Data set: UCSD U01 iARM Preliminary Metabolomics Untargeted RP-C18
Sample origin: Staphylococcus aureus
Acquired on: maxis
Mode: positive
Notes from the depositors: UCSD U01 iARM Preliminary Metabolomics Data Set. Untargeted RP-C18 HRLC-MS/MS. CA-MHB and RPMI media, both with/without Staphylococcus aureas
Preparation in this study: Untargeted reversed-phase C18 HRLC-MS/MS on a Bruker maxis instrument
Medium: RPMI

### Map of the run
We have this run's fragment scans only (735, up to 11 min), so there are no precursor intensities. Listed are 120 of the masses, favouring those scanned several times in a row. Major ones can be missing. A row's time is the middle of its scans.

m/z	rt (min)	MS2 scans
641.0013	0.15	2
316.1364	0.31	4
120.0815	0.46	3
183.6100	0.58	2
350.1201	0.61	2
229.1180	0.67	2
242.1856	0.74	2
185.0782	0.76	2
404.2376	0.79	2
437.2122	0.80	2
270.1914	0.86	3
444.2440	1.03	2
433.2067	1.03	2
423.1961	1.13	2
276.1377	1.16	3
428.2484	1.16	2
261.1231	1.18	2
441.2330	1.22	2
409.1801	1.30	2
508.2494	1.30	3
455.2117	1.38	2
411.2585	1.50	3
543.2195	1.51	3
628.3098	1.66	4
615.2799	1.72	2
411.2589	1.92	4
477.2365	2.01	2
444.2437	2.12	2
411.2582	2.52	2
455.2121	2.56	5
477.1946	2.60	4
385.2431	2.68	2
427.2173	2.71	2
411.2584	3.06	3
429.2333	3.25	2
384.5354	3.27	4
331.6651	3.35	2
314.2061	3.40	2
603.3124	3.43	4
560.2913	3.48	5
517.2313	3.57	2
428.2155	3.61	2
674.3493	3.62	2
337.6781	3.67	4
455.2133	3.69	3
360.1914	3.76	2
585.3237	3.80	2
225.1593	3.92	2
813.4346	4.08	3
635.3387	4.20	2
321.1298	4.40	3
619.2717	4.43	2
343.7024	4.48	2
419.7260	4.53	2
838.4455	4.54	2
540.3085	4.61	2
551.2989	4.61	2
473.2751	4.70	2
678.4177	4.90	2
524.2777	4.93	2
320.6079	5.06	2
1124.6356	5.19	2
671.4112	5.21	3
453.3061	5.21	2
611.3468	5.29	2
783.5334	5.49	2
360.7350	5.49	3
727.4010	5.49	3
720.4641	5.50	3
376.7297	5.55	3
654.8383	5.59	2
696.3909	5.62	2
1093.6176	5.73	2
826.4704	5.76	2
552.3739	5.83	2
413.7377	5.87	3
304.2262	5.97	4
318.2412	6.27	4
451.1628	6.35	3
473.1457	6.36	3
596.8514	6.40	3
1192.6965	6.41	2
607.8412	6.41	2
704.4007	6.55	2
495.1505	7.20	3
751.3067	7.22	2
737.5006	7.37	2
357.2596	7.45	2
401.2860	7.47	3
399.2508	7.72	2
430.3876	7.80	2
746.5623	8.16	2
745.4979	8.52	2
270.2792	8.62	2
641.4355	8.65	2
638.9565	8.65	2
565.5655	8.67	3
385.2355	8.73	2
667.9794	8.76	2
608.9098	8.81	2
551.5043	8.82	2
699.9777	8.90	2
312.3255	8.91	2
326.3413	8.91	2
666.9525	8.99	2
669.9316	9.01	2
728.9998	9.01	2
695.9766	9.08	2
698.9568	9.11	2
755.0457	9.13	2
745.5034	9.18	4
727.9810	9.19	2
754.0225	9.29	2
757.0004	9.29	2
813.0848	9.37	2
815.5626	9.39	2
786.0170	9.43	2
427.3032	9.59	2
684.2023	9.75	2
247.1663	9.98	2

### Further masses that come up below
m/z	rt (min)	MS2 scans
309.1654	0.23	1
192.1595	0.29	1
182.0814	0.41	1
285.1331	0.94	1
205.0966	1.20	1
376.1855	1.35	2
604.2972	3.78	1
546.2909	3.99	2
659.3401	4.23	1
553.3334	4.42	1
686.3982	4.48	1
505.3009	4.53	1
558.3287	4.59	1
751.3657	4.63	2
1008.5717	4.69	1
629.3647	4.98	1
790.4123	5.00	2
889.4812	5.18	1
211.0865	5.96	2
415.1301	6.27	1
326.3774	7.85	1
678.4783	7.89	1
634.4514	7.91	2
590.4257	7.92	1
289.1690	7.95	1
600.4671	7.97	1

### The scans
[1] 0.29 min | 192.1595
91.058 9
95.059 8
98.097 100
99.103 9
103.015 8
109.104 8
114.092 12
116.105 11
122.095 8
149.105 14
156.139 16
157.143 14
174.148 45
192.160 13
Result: Tentatively Triisopropanolamine, CC(O)CN(CC(C)O)CC(C)O or a related isomer (C9H21NO3, [M+H]+). Class: Organonitrogen compounds.
Peak assignments:
98.097 = C6H12N+
114.092 = C6H12NO+
156.139 = C9H18NO+ (loss of 2 H2O)
174.148 = C9H20NO2+ (loss of H2O)
192.160 = C9H22NO3+ (precursor)
Structure candidates for C9H21NO3 [M+H]+, most likely first:
Triisopropanolamine, CC(O)CN(CC(C)O)CC(C)O 36%
other 64%

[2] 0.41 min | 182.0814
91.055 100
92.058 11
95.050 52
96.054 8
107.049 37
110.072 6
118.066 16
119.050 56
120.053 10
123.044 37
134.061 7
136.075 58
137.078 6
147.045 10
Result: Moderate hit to Tyrosine, NC(Cc1ccc(O)cc1)C(=O)O; C9H11NO3 as [M+H]+. The formula is firmer than the structure.
Peak assignments:
91.055 = C7H7+ (loss of C2H5NO3)
95.050 = C6H7O+ (loss of C3H5NO2)
107.049 = C7H7O+ (loss of C2H5NO2)
119.050 = C8H7O+ (loss of CH5NO2)
123.044 = C7H7O2+ (loss of C2H5NO)
136.075 = C8H10NO+ (loss of CH2O2)
147.045 = C9H7O2+ (loss of H2O + NH3)

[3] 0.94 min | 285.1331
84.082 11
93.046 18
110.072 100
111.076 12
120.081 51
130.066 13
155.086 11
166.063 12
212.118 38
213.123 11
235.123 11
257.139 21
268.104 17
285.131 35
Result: Tentatively CYCLO(-HIS-PHE), O=C1NC(Cc2cnc[nH]2)C(=O)NC1Cc1ccccc1 or a related isomer (C15H16N4O2, [M+H]+). Class: Carboxylic acids and derivatives. A better scan would help confirm this.
Peak assignments:
84.082 = C5H10N+
93.046 = C5H5N2+ (loss of C10H12N2O2)
110.072 = C5H8N3+ (loss of C10H9NO2)
120.081 = C8H10N+ (loss of C7H7N3O2)
130.066 = C9H8N+ (loss of C6H9N3O2)
155.086 = C12H11+ (loss of C3H6N4O2)
166.063 = C7H8N3O2+ (loss of C8H9N)
212.118 = C13H14N3+ (loss of C2H3NO2)
257.139 = C14H17N4O+ (loss of CO)

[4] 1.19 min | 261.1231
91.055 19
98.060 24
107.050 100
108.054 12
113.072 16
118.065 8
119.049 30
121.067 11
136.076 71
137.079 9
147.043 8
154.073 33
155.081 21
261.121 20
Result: Level 3: C14H16N2O3 | [M+H]+ | cyclo(tyrosyl-prolyl) or isomer | O=C1NC(Cc2ccc(O)cc2)C(=O)N2CCCC12. Belongs to Organic acids and derivatives / Carboxylic acids and derivatives.
Peak assignments:
91.055 = C7H7+ (loss of C7H10N2O3)
98.060 = C5H8NO+ (loss of C9H9NO2)
107.050 = C7H7O+ (loss of C7H10N2O2)
113.072 = C5H9N2O+ (loss of C9H8O2)
118.065 = C8H8N+ (loss of C6H9NO3)
119.049 = C8H7O+ (loss of C6H10N2O2)
121.067 = C8H9O+ (loss of C6H8N2O2)
136.076 = C8H10NO+ (loss of C6H7NO2)
147.043 = C9H7O2+ (loss of C5H10N2O)
155.081 = C7H11N2O2+ (loss of C7H6O)

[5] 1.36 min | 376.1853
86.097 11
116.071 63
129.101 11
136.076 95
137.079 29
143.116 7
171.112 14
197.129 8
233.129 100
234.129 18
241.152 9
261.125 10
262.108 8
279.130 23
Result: Tentatively Pro-Tyr-Pro, O=C(NC(Cc1ccc(O)cc1)C(=O)N1CCCC1C(=O)O)C1CCCN1 or a related isomer (C19H25N3O5, [M+H]+).
Peak assignments:
86.097 = C5H12N+
116.071 = C5H10NO2+
129.101 = C6H13N2O+
136.076 = C8H10NO+
171.112 = C8H15N2O2+
197.129 = C10H17N2O2+ (loss of C9H9NO3)
233.129 = C13H17N2O2+ (loss of C6H9NO3)
234.129 = C17H16N+
261.125 = C14H17N2O3+ (loss of C5H9NO2)
262.108 = C14H16NO4+ (loss of C5H10N2O)

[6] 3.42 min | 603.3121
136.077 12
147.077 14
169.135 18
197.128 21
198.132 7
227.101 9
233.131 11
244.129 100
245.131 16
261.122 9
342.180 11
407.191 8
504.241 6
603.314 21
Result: Likely CC(C)C(N)C(=O)N1CCCC1C(=O)NC(Cc1ccc(O)cc1)C(=O)N1CCCC1C(=O)NC(CCC(N)=O)C(=O)O or a close isomer (C29H42N6O8, [M+H]+). Class: Polypeptides.
Peak assignments:
136.077 = C8H10NO+
147.077 = C5H11N2O3+
169.135 = C9H17N2O+
244.129 = C10H18N3O4+
504.241 = C25H34N3O8+ (loss of C4H9N3)
603.314 = C29H43N6O8+ (precursor)

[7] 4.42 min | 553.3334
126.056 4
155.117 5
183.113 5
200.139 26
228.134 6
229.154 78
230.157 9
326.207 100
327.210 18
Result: Tentatively CCC(C)C(NC(=O)C(N)CC(N)=O)C(=O)N1CCCC1C(=O)N1CCCC1C(=O)NC(CC(C)C)C(=O)O or a related isomer (C26H44N6O7, [M+H]+). Class: Polypeptides.
Peak assignments:
126.056 = C6H8NO2+
183.113 = C9H15N2O2+
200.139 = C9H18N3O2+
229.154 = C11H21N2O3+

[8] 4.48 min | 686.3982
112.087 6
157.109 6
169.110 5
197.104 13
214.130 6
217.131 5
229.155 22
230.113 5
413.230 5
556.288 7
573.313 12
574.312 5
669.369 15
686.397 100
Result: Tentatively CCC(C)C(NC(=O)C1CCCN1C(=O)C(Cc1ccccc1)NC(=O)C1CCCN1C(=O)CNC(=O)C(N)CCCNC(=N)N)C(=O)O or a related isomer (C33H51N9O7, [M+H]+). Class: Polypeptides.
Peak assignments:
112.087 = C5H10N3+
157.109 = C6H13N4O+
169.110 = C7H13N4O+
214.130 = C8H16N5O2+
217.131 = C8H17N4O3+
573.313 = C27H41N8O6+ (loss of C6H11NO)
669.369 = C33H49N8O7+ (loss of NH3)
686.397 = C33H52N9O7+ (precursor)

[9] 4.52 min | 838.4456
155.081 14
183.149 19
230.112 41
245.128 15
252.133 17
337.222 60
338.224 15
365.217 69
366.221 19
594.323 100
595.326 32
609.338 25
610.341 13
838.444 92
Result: Tentatively CCC(C)C(NC(=O)C1CCCN1C(=O)CNC(=O)C1CCCN1C(=O)C(Cc1ccccc1)NC(=O)C1CCCN1)C(=O)N1CCCC1C(=O)NC(CC(N)=O)C(=O)O or a related isomer (C41H59N9O10, [M+H]+). Class: Peptidomimetics.
Peak assignments:
183.149 = C10H19N2O+
838.444 = C41H60N9O10+ (precursor)

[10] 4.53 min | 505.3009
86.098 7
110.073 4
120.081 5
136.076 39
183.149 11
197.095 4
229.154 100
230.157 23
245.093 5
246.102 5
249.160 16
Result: Tentatively CCC(C)C(NC(=O)C1CCCN1C(=O)C(NC(=O)C(N)Cc1ccc(O)cc1)C(C)CC)C(=O)O or a related isomer (C26H40N4O6, [M+H]+).
Peak assignments:
86.098 = C5H12N+
110.073 = C5H8N3+
120.081 = C8H10N+
136.076 = C8H10NO+
183.149 = C10H19N2O+
229.154 = C11H21N2O3+
245.093 = C13H13N2O3+
246.102 = C16H12N3+
249.160 = C14H21N2O2+
Structure candidates for C26H40N4O6 [M+H]+, most likely first:
CCC(C)C(NC(=O)C1CCCN1C(=O)C(NC(=O)C(N)Cc1ccc(O)cc1)C(C)CC)C(=O)O 38%
CCC(C)C(NC(=O)C1CCCN1C(=O)C(CC(C)C)NC(=O)C(N)Cc1ccc(O)cc1)C(=O)O (in silico) 3%
CCC(C)C(NC(=O)C(N)Cc1ccc(O)cc1)C(=O)N1CCCC1C(=O)NC(CC(C)C)C(=O)O (in silico) 3%
other 56%

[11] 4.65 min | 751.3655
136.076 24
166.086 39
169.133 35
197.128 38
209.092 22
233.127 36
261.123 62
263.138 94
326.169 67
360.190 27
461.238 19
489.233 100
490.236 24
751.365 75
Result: Likely CC(C)C(NC(=O)C1CCCN1C(=O)C(N)Cc1ccc(O)cc1)C(=O)NC(CCC(=O)O)C(=O)N1CCCC1C(=O)NC(Cc1ccccc1)C(=O)O or a close isomer (C38H50N6O10, [M+H]+).
Peak assignments:
136.076 = C8H10NO+
166.086 = C9H12NO2+
169.133 = C9H17N2O+
197.128 = C10H17N2O2+
209.092 = C10H13N2O3+
751.365 = C38H51N6O10+ (precursor)

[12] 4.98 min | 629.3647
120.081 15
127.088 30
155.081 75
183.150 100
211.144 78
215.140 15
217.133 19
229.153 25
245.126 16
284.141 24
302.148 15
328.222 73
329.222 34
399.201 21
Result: Tentatively CCC(C)C(NC(=O)C1CCCN1C(=O)C(Cc1ccccc1)NC(=O)C1CCCN1C(=O)CN)C(=O)NC(C(=O)O)C(C)C or a related isomer (C32H48N6O7, [M+H]+). Class: Polypeptides.
Peak assignments:
120.081 = C8H10N+
127.088 = C6H11N2O+
155.081 = C7H11N2O2+
183.150 = C10H19N2O+
215.140 = C10H19N2O3+
217.133 = C13H17N2O+
229.153 = C11H21N2O3+
245.126 = C9H17N4O4+
284.141 = C16H18N3O2+
Structure candidates for C32H48N6O7 [M+H]+, most likely first:
CCC(C)C(NC(=O)C1CCCN1C(=O)C(Cc1ccccc1)NC(=O)C1CCCN1C(=O)CN)C(=O)NC(C(=O)O)C(C)C 42%
CC(C)CC(NC(=O)C1CCCN1C(=O)C(Cc1ccccc1)NC(=O)C1CCCN1C(=O)CN)C(=O)NC(C(=O)O)C(C)C (in silico) 7%
other 51%

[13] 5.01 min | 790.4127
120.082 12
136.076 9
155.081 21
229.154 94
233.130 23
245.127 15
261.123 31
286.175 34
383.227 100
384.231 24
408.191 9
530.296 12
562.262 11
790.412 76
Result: Likely CCC(C)C(NC(=O)C1CCCN1C(=O)CNC(=O)C1CCCN1C(=O)C(Cc1ccccc1)NC(=O)C1CCCN1C(=O)C(N)Cc1ccc(O)cc1)C(=O)O or a close isomer (C41H55N7O9, [M+H]+).
Peak assignments:
120.082 = C8H10N+
136.076 = C8H10NO+
229.154 = C11H21N2O3+
233.130 = C13H17N2O2+
790.412 = C41H56N7O9+ (precursor)

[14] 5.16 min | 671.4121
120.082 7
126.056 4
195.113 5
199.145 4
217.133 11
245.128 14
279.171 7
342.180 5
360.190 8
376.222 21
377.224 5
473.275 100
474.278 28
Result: Tentatively CC(C)CC(NC(=O)C(Cc1ccccc1)NC(=O)C1CCCN1C(=O)C1CCCN1C(=O)C(NC(=O)C(N)C(C)C)C(C)C)C(=O)O or a related isomer (C35H54N6O7, [M+H]+). Class: Polypeptides.
Peak assignments:
120.082 = C8H10N+
126.056 = C6H8NO2+
195.113 = C10H15N2O2+
199.145 = C10H19N2O2+
217.133 = C13H17N2O+

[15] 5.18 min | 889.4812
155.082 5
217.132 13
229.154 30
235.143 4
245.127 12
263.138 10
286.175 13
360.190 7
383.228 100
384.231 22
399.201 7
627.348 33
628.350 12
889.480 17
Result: Tentatively CCC(C)C(NC(=O)C1CCCN1C(=O)CNC(=O)C1CCCN1C(=O)C(Cc1ccccc1)NC(=O)C1CCCN1C(=O)C(Cc1ccc(O)cc1)NC(=O)C(N)C(C)C)C(=O)O or a related isomer (C46H64N8O10, [M+H]+). Class: Carboxylic acids and derivatives.
Peak assignments:
155.082 = C7H11N2O2+
889.480 = C46H65N8O10+ (precursor)
Structure candidates for C46H64N8O10 [M+H]+, most likely first:
CCC(C)C(NC(=O)C1CCCN1C(=O)CNC(=O)C1CCCN1C(=O)C(Cc1ccccc1)NC(=O)C1CCCN1C(=O)C(Cc1ccc(O)cc1)NC(=O)C(N)C(C)C)C(=O)O 38%
other 62%

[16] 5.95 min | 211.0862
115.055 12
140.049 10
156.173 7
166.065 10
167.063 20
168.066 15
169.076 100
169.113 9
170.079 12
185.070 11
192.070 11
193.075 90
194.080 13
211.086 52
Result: C13H10N2O, [M+H]+: 1-acetyl beta carboline or an isomer (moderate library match). CC(=O)c1nccc2c1[nH]c1ccccc12. Belongs to Alkaloids and derivatives > Harmala alkaloids.
Peak assignments:
166.065 = C12H8N+ (loss of CH3NO)
167.063 = C11H7N2+ (loss of C2H4O)
169.076 = C11H9N2+ (loss of C2H2O)
185.070 = C11H9N2O+ (loss of C2H2)
193.075 = C13H9N2+ (loss of H2O)
211.086 = C13H11N2O+ (precursor)

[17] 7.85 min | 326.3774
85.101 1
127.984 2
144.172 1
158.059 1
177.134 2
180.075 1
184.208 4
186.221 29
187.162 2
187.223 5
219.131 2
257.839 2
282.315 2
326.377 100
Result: Tentatively Didecyl-dimethylammonium, CCCCCCCCCC[N+](C)(C)CCCCCCCCCC or a related isomer (C22H48N, [M]+). Class: Organonitrogen compounds.
Peak assignments:
85.101 = C6H13+
184.208 = C12H26N+ (loss of C10H22)
186.221 = C12H28N+ (loss of C10H20)
282.315 = C19H40N+ (loss of C3H8)
326.377 = C22H48N+ (precursor)

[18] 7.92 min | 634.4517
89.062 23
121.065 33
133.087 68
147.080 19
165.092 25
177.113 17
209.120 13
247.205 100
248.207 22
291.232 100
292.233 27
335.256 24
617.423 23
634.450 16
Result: Formula C33H60O10, ion [M+NH4]+. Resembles Nonoxynol-9 (C(COCCOCCOCCOCCOc1ccc(CCCCCCCCC)cc1)OCCOCCOCCOCCO) but not peak for peak; possibly an isomer. (Benzenoids > Phenol ethers).
Peak assignments:
89.062 = C4H9O2+
121.065 = C8H9O+
133.087 = C6H13O3+
147.080 = C10H11O+
165.092 = C10H13O2+
177.113 = C8H17O4+
209.120 = C12H17O3+
247.205 = C17H27O+
291.232 = C19H31O2+
335.256 = C21H35O3+
617.423 = C33H61O10+ (loss of NH3)
634.450 = C33H64NO10+ (precursor)

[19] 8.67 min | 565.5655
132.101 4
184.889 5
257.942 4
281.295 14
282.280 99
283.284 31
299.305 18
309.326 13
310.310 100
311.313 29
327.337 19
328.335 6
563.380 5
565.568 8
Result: Likely N-[2-(hexadecanoylamino)ethyl]octadecanamide, CCCCCCCCCCCCCCCCCC(=O)NCCNC(=O)CCCCCCCCCCCCCCC or a close isomer (C36H72N2O2, [M+H]+). Class: Fatty Acyls.
Peak assignments:
132.101 = C6H14NO2+
281.295 = C18H37N2+
282.280 = C18H36NO+
299.305 = C18H39N2O+
309.326 = C20H41N2+
310.310 = C20H40NO+
327.337 = C20H43N2O+
565.568 = C36H73N2O2+ (precursor)

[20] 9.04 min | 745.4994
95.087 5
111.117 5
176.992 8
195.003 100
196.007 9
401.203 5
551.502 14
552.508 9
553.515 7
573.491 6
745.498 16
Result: [M+Na]+ of C38H75O10P. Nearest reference: PG 32:0; the fit is partial. Belongs to phosphatidylglycerol (or its isomer BMP).
Peak assignments:
95.087 = C7H11+
176.992 = C3H7NaO5P+
195.003 = C3H9NaO6P+
745.498 = C38H75NaO10P+ (precursor)

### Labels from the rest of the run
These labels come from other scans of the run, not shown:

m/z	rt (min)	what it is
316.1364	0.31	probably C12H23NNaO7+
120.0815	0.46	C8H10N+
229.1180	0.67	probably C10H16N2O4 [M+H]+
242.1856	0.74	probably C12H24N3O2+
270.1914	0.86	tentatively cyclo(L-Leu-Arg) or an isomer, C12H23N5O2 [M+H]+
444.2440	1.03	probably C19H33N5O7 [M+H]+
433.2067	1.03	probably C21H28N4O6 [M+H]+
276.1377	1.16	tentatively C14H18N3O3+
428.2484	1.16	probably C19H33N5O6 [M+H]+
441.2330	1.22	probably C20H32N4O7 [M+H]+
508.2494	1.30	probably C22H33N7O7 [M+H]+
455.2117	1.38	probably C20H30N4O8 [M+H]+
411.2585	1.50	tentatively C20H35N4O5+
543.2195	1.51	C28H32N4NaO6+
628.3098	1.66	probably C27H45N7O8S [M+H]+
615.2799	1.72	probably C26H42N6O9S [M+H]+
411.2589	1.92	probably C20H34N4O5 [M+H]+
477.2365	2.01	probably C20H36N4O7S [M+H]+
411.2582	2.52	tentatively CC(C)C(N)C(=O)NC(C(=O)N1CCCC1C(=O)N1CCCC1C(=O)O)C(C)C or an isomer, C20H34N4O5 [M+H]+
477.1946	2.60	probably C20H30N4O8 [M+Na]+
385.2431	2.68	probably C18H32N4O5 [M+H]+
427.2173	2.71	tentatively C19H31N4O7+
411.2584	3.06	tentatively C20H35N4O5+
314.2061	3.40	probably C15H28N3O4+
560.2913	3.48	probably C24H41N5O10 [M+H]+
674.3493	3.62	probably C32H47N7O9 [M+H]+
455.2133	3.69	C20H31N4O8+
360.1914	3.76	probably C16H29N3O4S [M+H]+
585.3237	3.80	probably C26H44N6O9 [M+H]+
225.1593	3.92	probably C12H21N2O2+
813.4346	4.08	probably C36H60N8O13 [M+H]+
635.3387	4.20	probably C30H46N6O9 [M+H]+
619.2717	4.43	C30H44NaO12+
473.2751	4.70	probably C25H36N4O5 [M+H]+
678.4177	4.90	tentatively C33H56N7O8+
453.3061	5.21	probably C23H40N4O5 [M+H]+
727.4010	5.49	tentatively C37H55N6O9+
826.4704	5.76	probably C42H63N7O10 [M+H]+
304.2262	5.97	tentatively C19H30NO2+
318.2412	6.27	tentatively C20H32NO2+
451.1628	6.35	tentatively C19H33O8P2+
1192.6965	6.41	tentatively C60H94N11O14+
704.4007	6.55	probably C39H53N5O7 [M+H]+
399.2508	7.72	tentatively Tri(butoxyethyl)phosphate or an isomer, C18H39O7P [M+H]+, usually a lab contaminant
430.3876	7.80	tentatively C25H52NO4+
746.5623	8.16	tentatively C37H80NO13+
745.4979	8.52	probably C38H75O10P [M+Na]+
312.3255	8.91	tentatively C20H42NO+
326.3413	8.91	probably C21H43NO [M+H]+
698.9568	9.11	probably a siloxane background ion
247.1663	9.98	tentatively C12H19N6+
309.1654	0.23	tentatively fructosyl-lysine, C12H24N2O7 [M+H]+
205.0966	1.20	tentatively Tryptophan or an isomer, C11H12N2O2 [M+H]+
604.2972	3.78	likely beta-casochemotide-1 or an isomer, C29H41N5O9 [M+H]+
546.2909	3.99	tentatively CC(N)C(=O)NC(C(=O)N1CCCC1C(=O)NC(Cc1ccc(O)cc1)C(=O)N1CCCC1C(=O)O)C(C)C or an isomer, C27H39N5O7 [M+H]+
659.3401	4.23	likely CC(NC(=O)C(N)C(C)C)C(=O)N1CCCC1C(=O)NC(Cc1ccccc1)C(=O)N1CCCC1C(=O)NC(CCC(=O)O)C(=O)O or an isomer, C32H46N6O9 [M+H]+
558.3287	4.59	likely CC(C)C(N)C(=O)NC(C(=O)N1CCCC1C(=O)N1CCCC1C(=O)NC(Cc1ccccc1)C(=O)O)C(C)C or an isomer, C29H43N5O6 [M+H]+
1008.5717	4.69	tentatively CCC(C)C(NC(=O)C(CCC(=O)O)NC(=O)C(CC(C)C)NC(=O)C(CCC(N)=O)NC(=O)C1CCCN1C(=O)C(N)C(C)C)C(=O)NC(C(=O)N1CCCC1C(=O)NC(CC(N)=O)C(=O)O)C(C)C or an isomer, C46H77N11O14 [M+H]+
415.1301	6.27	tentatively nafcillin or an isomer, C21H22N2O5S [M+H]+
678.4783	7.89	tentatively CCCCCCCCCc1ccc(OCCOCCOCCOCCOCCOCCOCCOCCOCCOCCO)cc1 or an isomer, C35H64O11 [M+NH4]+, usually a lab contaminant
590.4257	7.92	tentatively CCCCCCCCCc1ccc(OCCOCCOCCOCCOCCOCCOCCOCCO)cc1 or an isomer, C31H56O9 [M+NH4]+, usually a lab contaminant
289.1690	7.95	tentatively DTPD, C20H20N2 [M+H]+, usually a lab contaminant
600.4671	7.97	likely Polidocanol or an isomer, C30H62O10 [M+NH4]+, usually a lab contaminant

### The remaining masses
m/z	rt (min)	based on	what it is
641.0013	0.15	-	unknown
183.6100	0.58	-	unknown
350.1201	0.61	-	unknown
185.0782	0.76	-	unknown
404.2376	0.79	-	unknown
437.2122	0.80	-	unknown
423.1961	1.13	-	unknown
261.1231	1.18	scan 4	tentatively cyclo(tyrosyl-prolyl) or an isomer, C14H16N2O3 [M+H]+
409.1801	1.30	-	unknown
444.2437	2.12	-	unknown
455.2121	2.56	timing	probably [M+H]+ of the molecule that gives 477.1946 (C20H30N4O8)
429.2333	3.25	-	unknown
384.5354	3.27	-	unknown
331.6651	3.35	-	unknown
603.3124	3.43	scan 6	likely CC(C)C(N)C(=O)N1CCCC1C(=O)NC(Cc1ccc(O)cc1)C(=O)N1CCCC1C(=O)NC(CCC(N)=O)C(=O)O or an isomer, C29H42N6O8 [M+H]+
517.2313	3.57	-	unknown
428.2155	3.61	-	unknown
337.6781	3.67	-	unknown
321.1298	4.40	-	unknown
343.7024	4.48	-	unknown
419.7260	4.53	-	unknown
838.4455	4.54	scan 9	tentatively CCC(C)C(NC(=O)C1CCCN1C(=O)CNC(=O)C1CCCN1C(=O)C(Cc1ccccc1)NC(=O)C1CCCN1)C(=O)N1CCCC1C(=O)NC(CC(N)=O)C(=O)O or an isomer, C41H59N9O10 [M+H]+
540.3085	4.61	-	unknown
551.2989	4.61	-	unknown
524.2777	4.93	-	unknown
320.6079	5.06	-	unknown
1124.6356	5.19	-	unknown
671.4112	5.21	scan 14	tentatively CC(C)CC(NC(=O)C(Cc1ccccc1)NC(=O)C1CCCN1C(=O)C1CCCN1C(=O)C(NC(=O)C(N)C(C)C)C(C)C)C(=O)O or an isomer, C35H54N6O7 [M+H]+
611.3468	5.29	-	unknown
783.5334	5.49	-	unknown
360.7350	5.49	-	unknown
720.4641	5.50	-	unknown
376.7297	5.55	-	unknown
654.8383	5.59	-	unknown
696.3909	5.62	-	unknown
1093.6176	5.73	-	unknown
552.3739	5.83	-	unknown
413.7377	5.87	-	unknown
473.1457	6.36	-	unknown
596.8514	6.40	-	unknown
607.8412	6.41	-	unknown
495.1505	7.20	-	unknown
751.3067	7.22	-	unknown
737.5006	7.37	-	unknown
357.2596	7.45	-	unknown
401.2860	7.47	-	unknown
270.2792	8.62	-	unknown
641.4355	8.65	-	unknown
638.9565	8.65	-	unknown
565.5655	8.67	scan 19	likely N-[2-(hexadecanoylamino)ethyl]octadecanamide or an isomer, C36H72N2O2 [M+H]+, usually a lab contaminant
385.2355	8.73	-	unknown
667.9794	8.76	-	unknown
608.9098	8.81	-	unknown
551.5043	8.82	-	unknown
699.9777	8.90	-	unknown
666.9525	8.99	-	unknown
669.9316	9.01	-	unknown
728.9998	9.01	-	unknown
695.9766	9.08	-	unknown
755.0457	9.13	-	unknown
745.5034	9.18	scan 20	tentatively PG 32:0 or an isomer, C38H75O10P [M+Na]+
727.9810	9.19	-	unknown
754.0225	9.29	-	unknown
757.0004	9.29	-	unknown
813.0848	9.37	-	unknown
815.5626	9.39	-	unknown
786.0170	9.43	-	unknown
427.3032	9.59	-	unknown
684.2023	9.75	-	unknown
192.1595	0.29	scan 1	tentatively Triisopropanolamine or an isomer, C9H21NO3 [M+H]+, usually a lab contaminant
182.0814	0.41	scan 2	tentatively Tyrosine or an isomer, C9H11NO3 [M+H]+
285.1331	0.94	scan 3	tentatively CYCLO(-HIS-PHE) or an isomer, C15H16N4O2 [M+H]+
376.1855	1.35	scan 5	tentatively Pro-Tyr-Pro or an isomer, C19H25N3O5 [M+H]+
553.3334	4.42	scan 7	tentatively CCC(C)C(NC(=O)C(N)CC(N)=O)C(=O)N1CCCC1C(=O)N1CCCC1C(=O)NC(CC(C)C)C(=O)O or an isomer, C26H44N6O7 [M+H]+
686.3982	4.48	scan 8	tentatively CCC(C)C(NC(=O)C1CCCN1C(=O)C(Cc1ccccc1)NC(=O)C1CCCN1C(=O)CNC(=O)C(N)CCCNC(=N)N)C(=O)O or an isomer, C33H51N9O7 [M+H]+
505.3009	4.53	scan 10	tentatively CCC(C)C(NC(=O)C1CCCN1C(=O)C(NC(=O)C(N)Cc1ccc(O)cc1)C(C)CC)C(=O)O or an isomer, C26H40N4O6 [M+H]+
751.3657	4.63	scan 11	likely CC(C)C(NC(=O)C1CCCN1C(=O)C(N)Cc1ccc(O)cc1)C(=O)NC(CCC(=O)O)C(=O)N1CCCC1C(=O)NC(Cc1ccccc1)C(=O)O or an isomer, C38H50N6O10 [M+H]+
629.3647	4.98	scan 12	tentatively CCC(C)C(NC(=O)C1CCCN1C(=O)C(Cc1ccccc1)NC(=O)C1CCCN1C(=O)CN)C(=O)NC(C(=O)O)C(C)C or an isomer, C32H48N6O7 [M+H]+
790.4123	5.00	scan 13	likely CCC(C)C(NC(=O)C1CCCN1C(=O)CNC(=O)C1CCCN1C(=O)C(Cc1ccccc1)NC(=O)C1CCCN1C(=O)C(N)Cc1ccc(O)cc1)C(=O)O or an isomer, C41H55N7O9 [M+H]+
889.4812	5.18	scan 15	tentatively CCC(C)C(NC(=O)C1CCCN1C(=O)CNC(=O)C1CCCN1C(=O)C(Cc1ccccc1)NC(=O)C1CCCN1C(=O)C(Cc1ccc(O)cc1)NC(=O)C(N)C(C)C)C(=O)O or an isomer, C46H64N8O10 [M+H]+
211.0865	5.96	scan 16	tentatively 1-acetyl beta carboline or an isomer, C13H10N2O [M+H]+
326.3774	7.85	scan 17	tentatively Didecyl-dimethylammonium or an isomer, C22H48N [M]+, usually a lab contaminant
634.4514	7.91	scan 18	tentatively Nonoxynol-9 or an isomer, C33H60O10 [M+NH4]+, usually a lab contaminant

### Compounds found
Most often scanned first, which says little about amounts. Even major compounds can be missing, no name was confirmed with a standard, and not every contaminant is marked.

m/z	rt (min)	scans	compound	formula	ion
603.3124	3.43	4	likely CC(C)C(N)C(=O)N1CCCC1C(=O)NC(Cc1ccc(O)cc1)C(=O)N1CCCC1C(=O)NC(CCC(N)=O)C(=O)O or an isomer	C29H42N6O8	[M+H]+
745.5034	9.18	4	tentatively PG 32:0 or an isomer	C38H75O10P	[M+Na]+
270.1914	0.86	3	tentatively cyclo(L-Leu-Arg) or an isomer	C12H23N5O2	[M+H]+
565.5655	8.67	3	likely N-[2-(hexadecanoylamino)ethyl]octadecanamide or an isomer, usually a lab contaminant	C36H72N2O2	[M+H]+
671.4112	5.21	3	tentatively CC(C)CC(NC(=O)C(Cc1ccccc1)NC(=O)C1CCCN1C(=O)C1CCCN1C(=O)C(NC(=O)C(N)C(C)C)C(C)C)C(=O)O or an isomer	C35H54N6O7	[M+H]+
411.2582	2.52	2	tentatively CC(C)C(N)C(=O)NC(C(=O)N1CCCC1C(=O)N1CCCC1C(=O)O)C(C)C or an isomer	C20H34N4O5	[M+H]+
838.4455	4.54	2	tentatively CCC(C)C(NC(=O)C1CCCN1C(=O)CNC(=O)C1CCCN1C(=O)C(Cc1ccccc1)NC(=O)C1CCCN1)C(=O)N1CCCC1C(=O)NC(CC(N)=O)C(=O)O or an isomer	C41H59N9O10	[M+H]+
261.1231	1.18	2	tentatively cyclo(tyrosyl-prolyl) or an isomer	C14H16N2O3	[M+H]+
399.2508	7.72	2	tentatively Tri(butoxyethyl)phosphate or an isomer, usually a lab contaminant	C18H39O7P	[M+H]+
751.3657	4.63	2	likely CC(C)C(NC(=O)C1CCCN1C(=O)C(N)Cc1ccc(O)cc1)C(=O)NC(CCC(=O)O)C(=O)N1CCCC1C(=O)NC(Cc1ccccc1)C(=O)O or an isomer	C38H50N6O10	[M+H]+
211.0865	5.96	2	tentatively 1-acetyl beta carboline or an isomer	C13H10N2O	[M+H]+
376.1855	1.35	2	tentatively Pro-Tyr-Pro or an isomer	C19H25N3O5	[M+H]+
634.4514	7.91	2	tentatively Nonoxynol-9 or an isomer, usually a lab contaminant	C33H60O10	[M+NH4]+
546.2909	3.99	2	tentatively CC(N)C(=O)NC(C(=O)N1CCCC1C(=O)NC(Cc1ccc(O)cc1)C(=O)N1CCCC1C(=O)O)C(C)C or an isomer	C27H39N5O7	[M+H]+
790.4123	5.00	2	likely CCC(C)C(NC(=O)C1CCCN1C(=O)CNC(=O)C1CCCN1C(=O)C(Cc1ccccc1)NC(=O)C1CCCN1C(=O)C(N)Cc1ccc(O)cc1)C(=O)O or an isomer	C41H55N7O9	[M+H]+
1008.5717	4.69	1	tentatively CCC(C)C(NC(=O)C(CCC(=O)O)NC(=O)C(CC(C)C)NC(=O)C(CCC(N)=O)NC(=O)C1CCCN1C(=O)C(N)C(C)C)C(=O)NC(C(=O)N1CCCC1C(=O)NC(CC(N)=O)C(=O)O)C(C)C or an isomer	C46H77N11O14	[M+H]+
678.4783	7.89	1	tentatively CCCCCCCCCc1ccc(OCCOCCOCCOCCOCCOCCOCCOCCOCCOCCO)cc1 or an isomer, usually a lab contaminant	C35H64O11	[M+NH4]+
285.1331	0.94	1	tentatively CYCLO(-HIS-PHE) or an isomer	C15H16N4O2	[M+H]+
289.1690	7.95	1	tentatively DTPD, usually a lab contaminant	C20H20N2	[M+H]+
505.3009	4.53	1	tentatively CCC(C)C(NC(=O)C1CCCN1C(=O)C(NC(=O)C(N)Cc1ccc(O)cc1)C(C)CC)C(=O)O or an isomer	C26H40N4O6	[M+H]+
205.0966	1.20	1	tentatively Tryptophan or an isomer	C11H12N2O2	[M+H]+
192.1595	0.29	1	tentatively Triisopropanolamine or an isomer, usually a lab contaminant	C9H21NO3	[M+H]+
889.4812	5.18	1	tentatively CCC(C)C(NC(=O)C1CCCN1C(=O)CNC(=O)C1CCCN1C(=O)C(Cc1ccccc1)NC(=O)C1CCCN1C(=O)C(Cc1ccc(O)cc1)NC(=O)C(N)C(C)C)C(=O)O or an isomer	C46H64N8O10	[M+H]+
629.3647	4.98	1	tentatively CCC(C)C(NC(=O)C1CCCN1C(=O)C(Cc1ccccc1)NC(=O)C1CCCN1C(=O)CN)C(=O)NC(C(=O)O)C(C)C or an isomer	C32H48N6O7	[M+H]+
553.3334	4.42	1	tentatively CCC(C)C(NC(=O)C(N)CC(N)=O)C(=O)N1CCCC1C(=O)N1CCCC1C(=O)NC(CC(C)C)C(=O)O or an isomer	C26H44N6O7	[M+H]+
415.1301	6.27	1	tentatively nafcillin or an isomer	C21H22N2O5S	[M+H]+
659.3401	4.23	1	likely CC(NC(=O)C(N)C(C)C)C(=O)N1CCCC1C(=O)NC(Cc1ccccc1)C(=O)N1CCCC1C(=O)NC(CCC(=O)O)C(=O)O or an isomer	C32H46N6O9	[M+H]+
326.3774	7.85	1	tentatively Didecyl-dimethylammonium or an isomer, usually a lab contaminant	C22H48N	[M]+
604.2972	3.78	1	likely beta-casochemotide-1 or an isomer	C29H41N5O9	[M+H]+
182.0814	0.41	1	tentatively Tyrosine or an isomer	C9H11NO3	[M+H]+
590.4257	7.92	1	tentatively CCCCCCCCCc1ccc(OCCOCCOCCOCCOCCOCCOCCOCCO)cc1 or an isomer, usually a lab contaminant	C31H56O9	[M+NH4]+
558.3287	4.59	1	likely CC(C)C(N)C(=O)NC(C(=O)N1CCCC1C(=O)N1CCCC1C(=O)NC(Cc1ccccc1)C(=O)O)C(C)C or an isomer	C29H43N5O6	[M+H]+
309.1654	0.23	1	tentatively fructosyl-lysine	C12H24N2O7	[M+H]+
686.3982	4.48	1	tentatively CCC(C)C(NC(=O)C1CCCN1C(=O)C(Cc1ccccc1)NC(=O)C1CCCN1C(=O)CNC(=O)C(N)CCCNC(=N)N)C(=O)O or an isomer	C33H51N9O7	[M+H]+
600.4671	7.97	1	likely Polidocanol or an isomer, usually a lab contaminant	C30H62O10	[M+NH4]+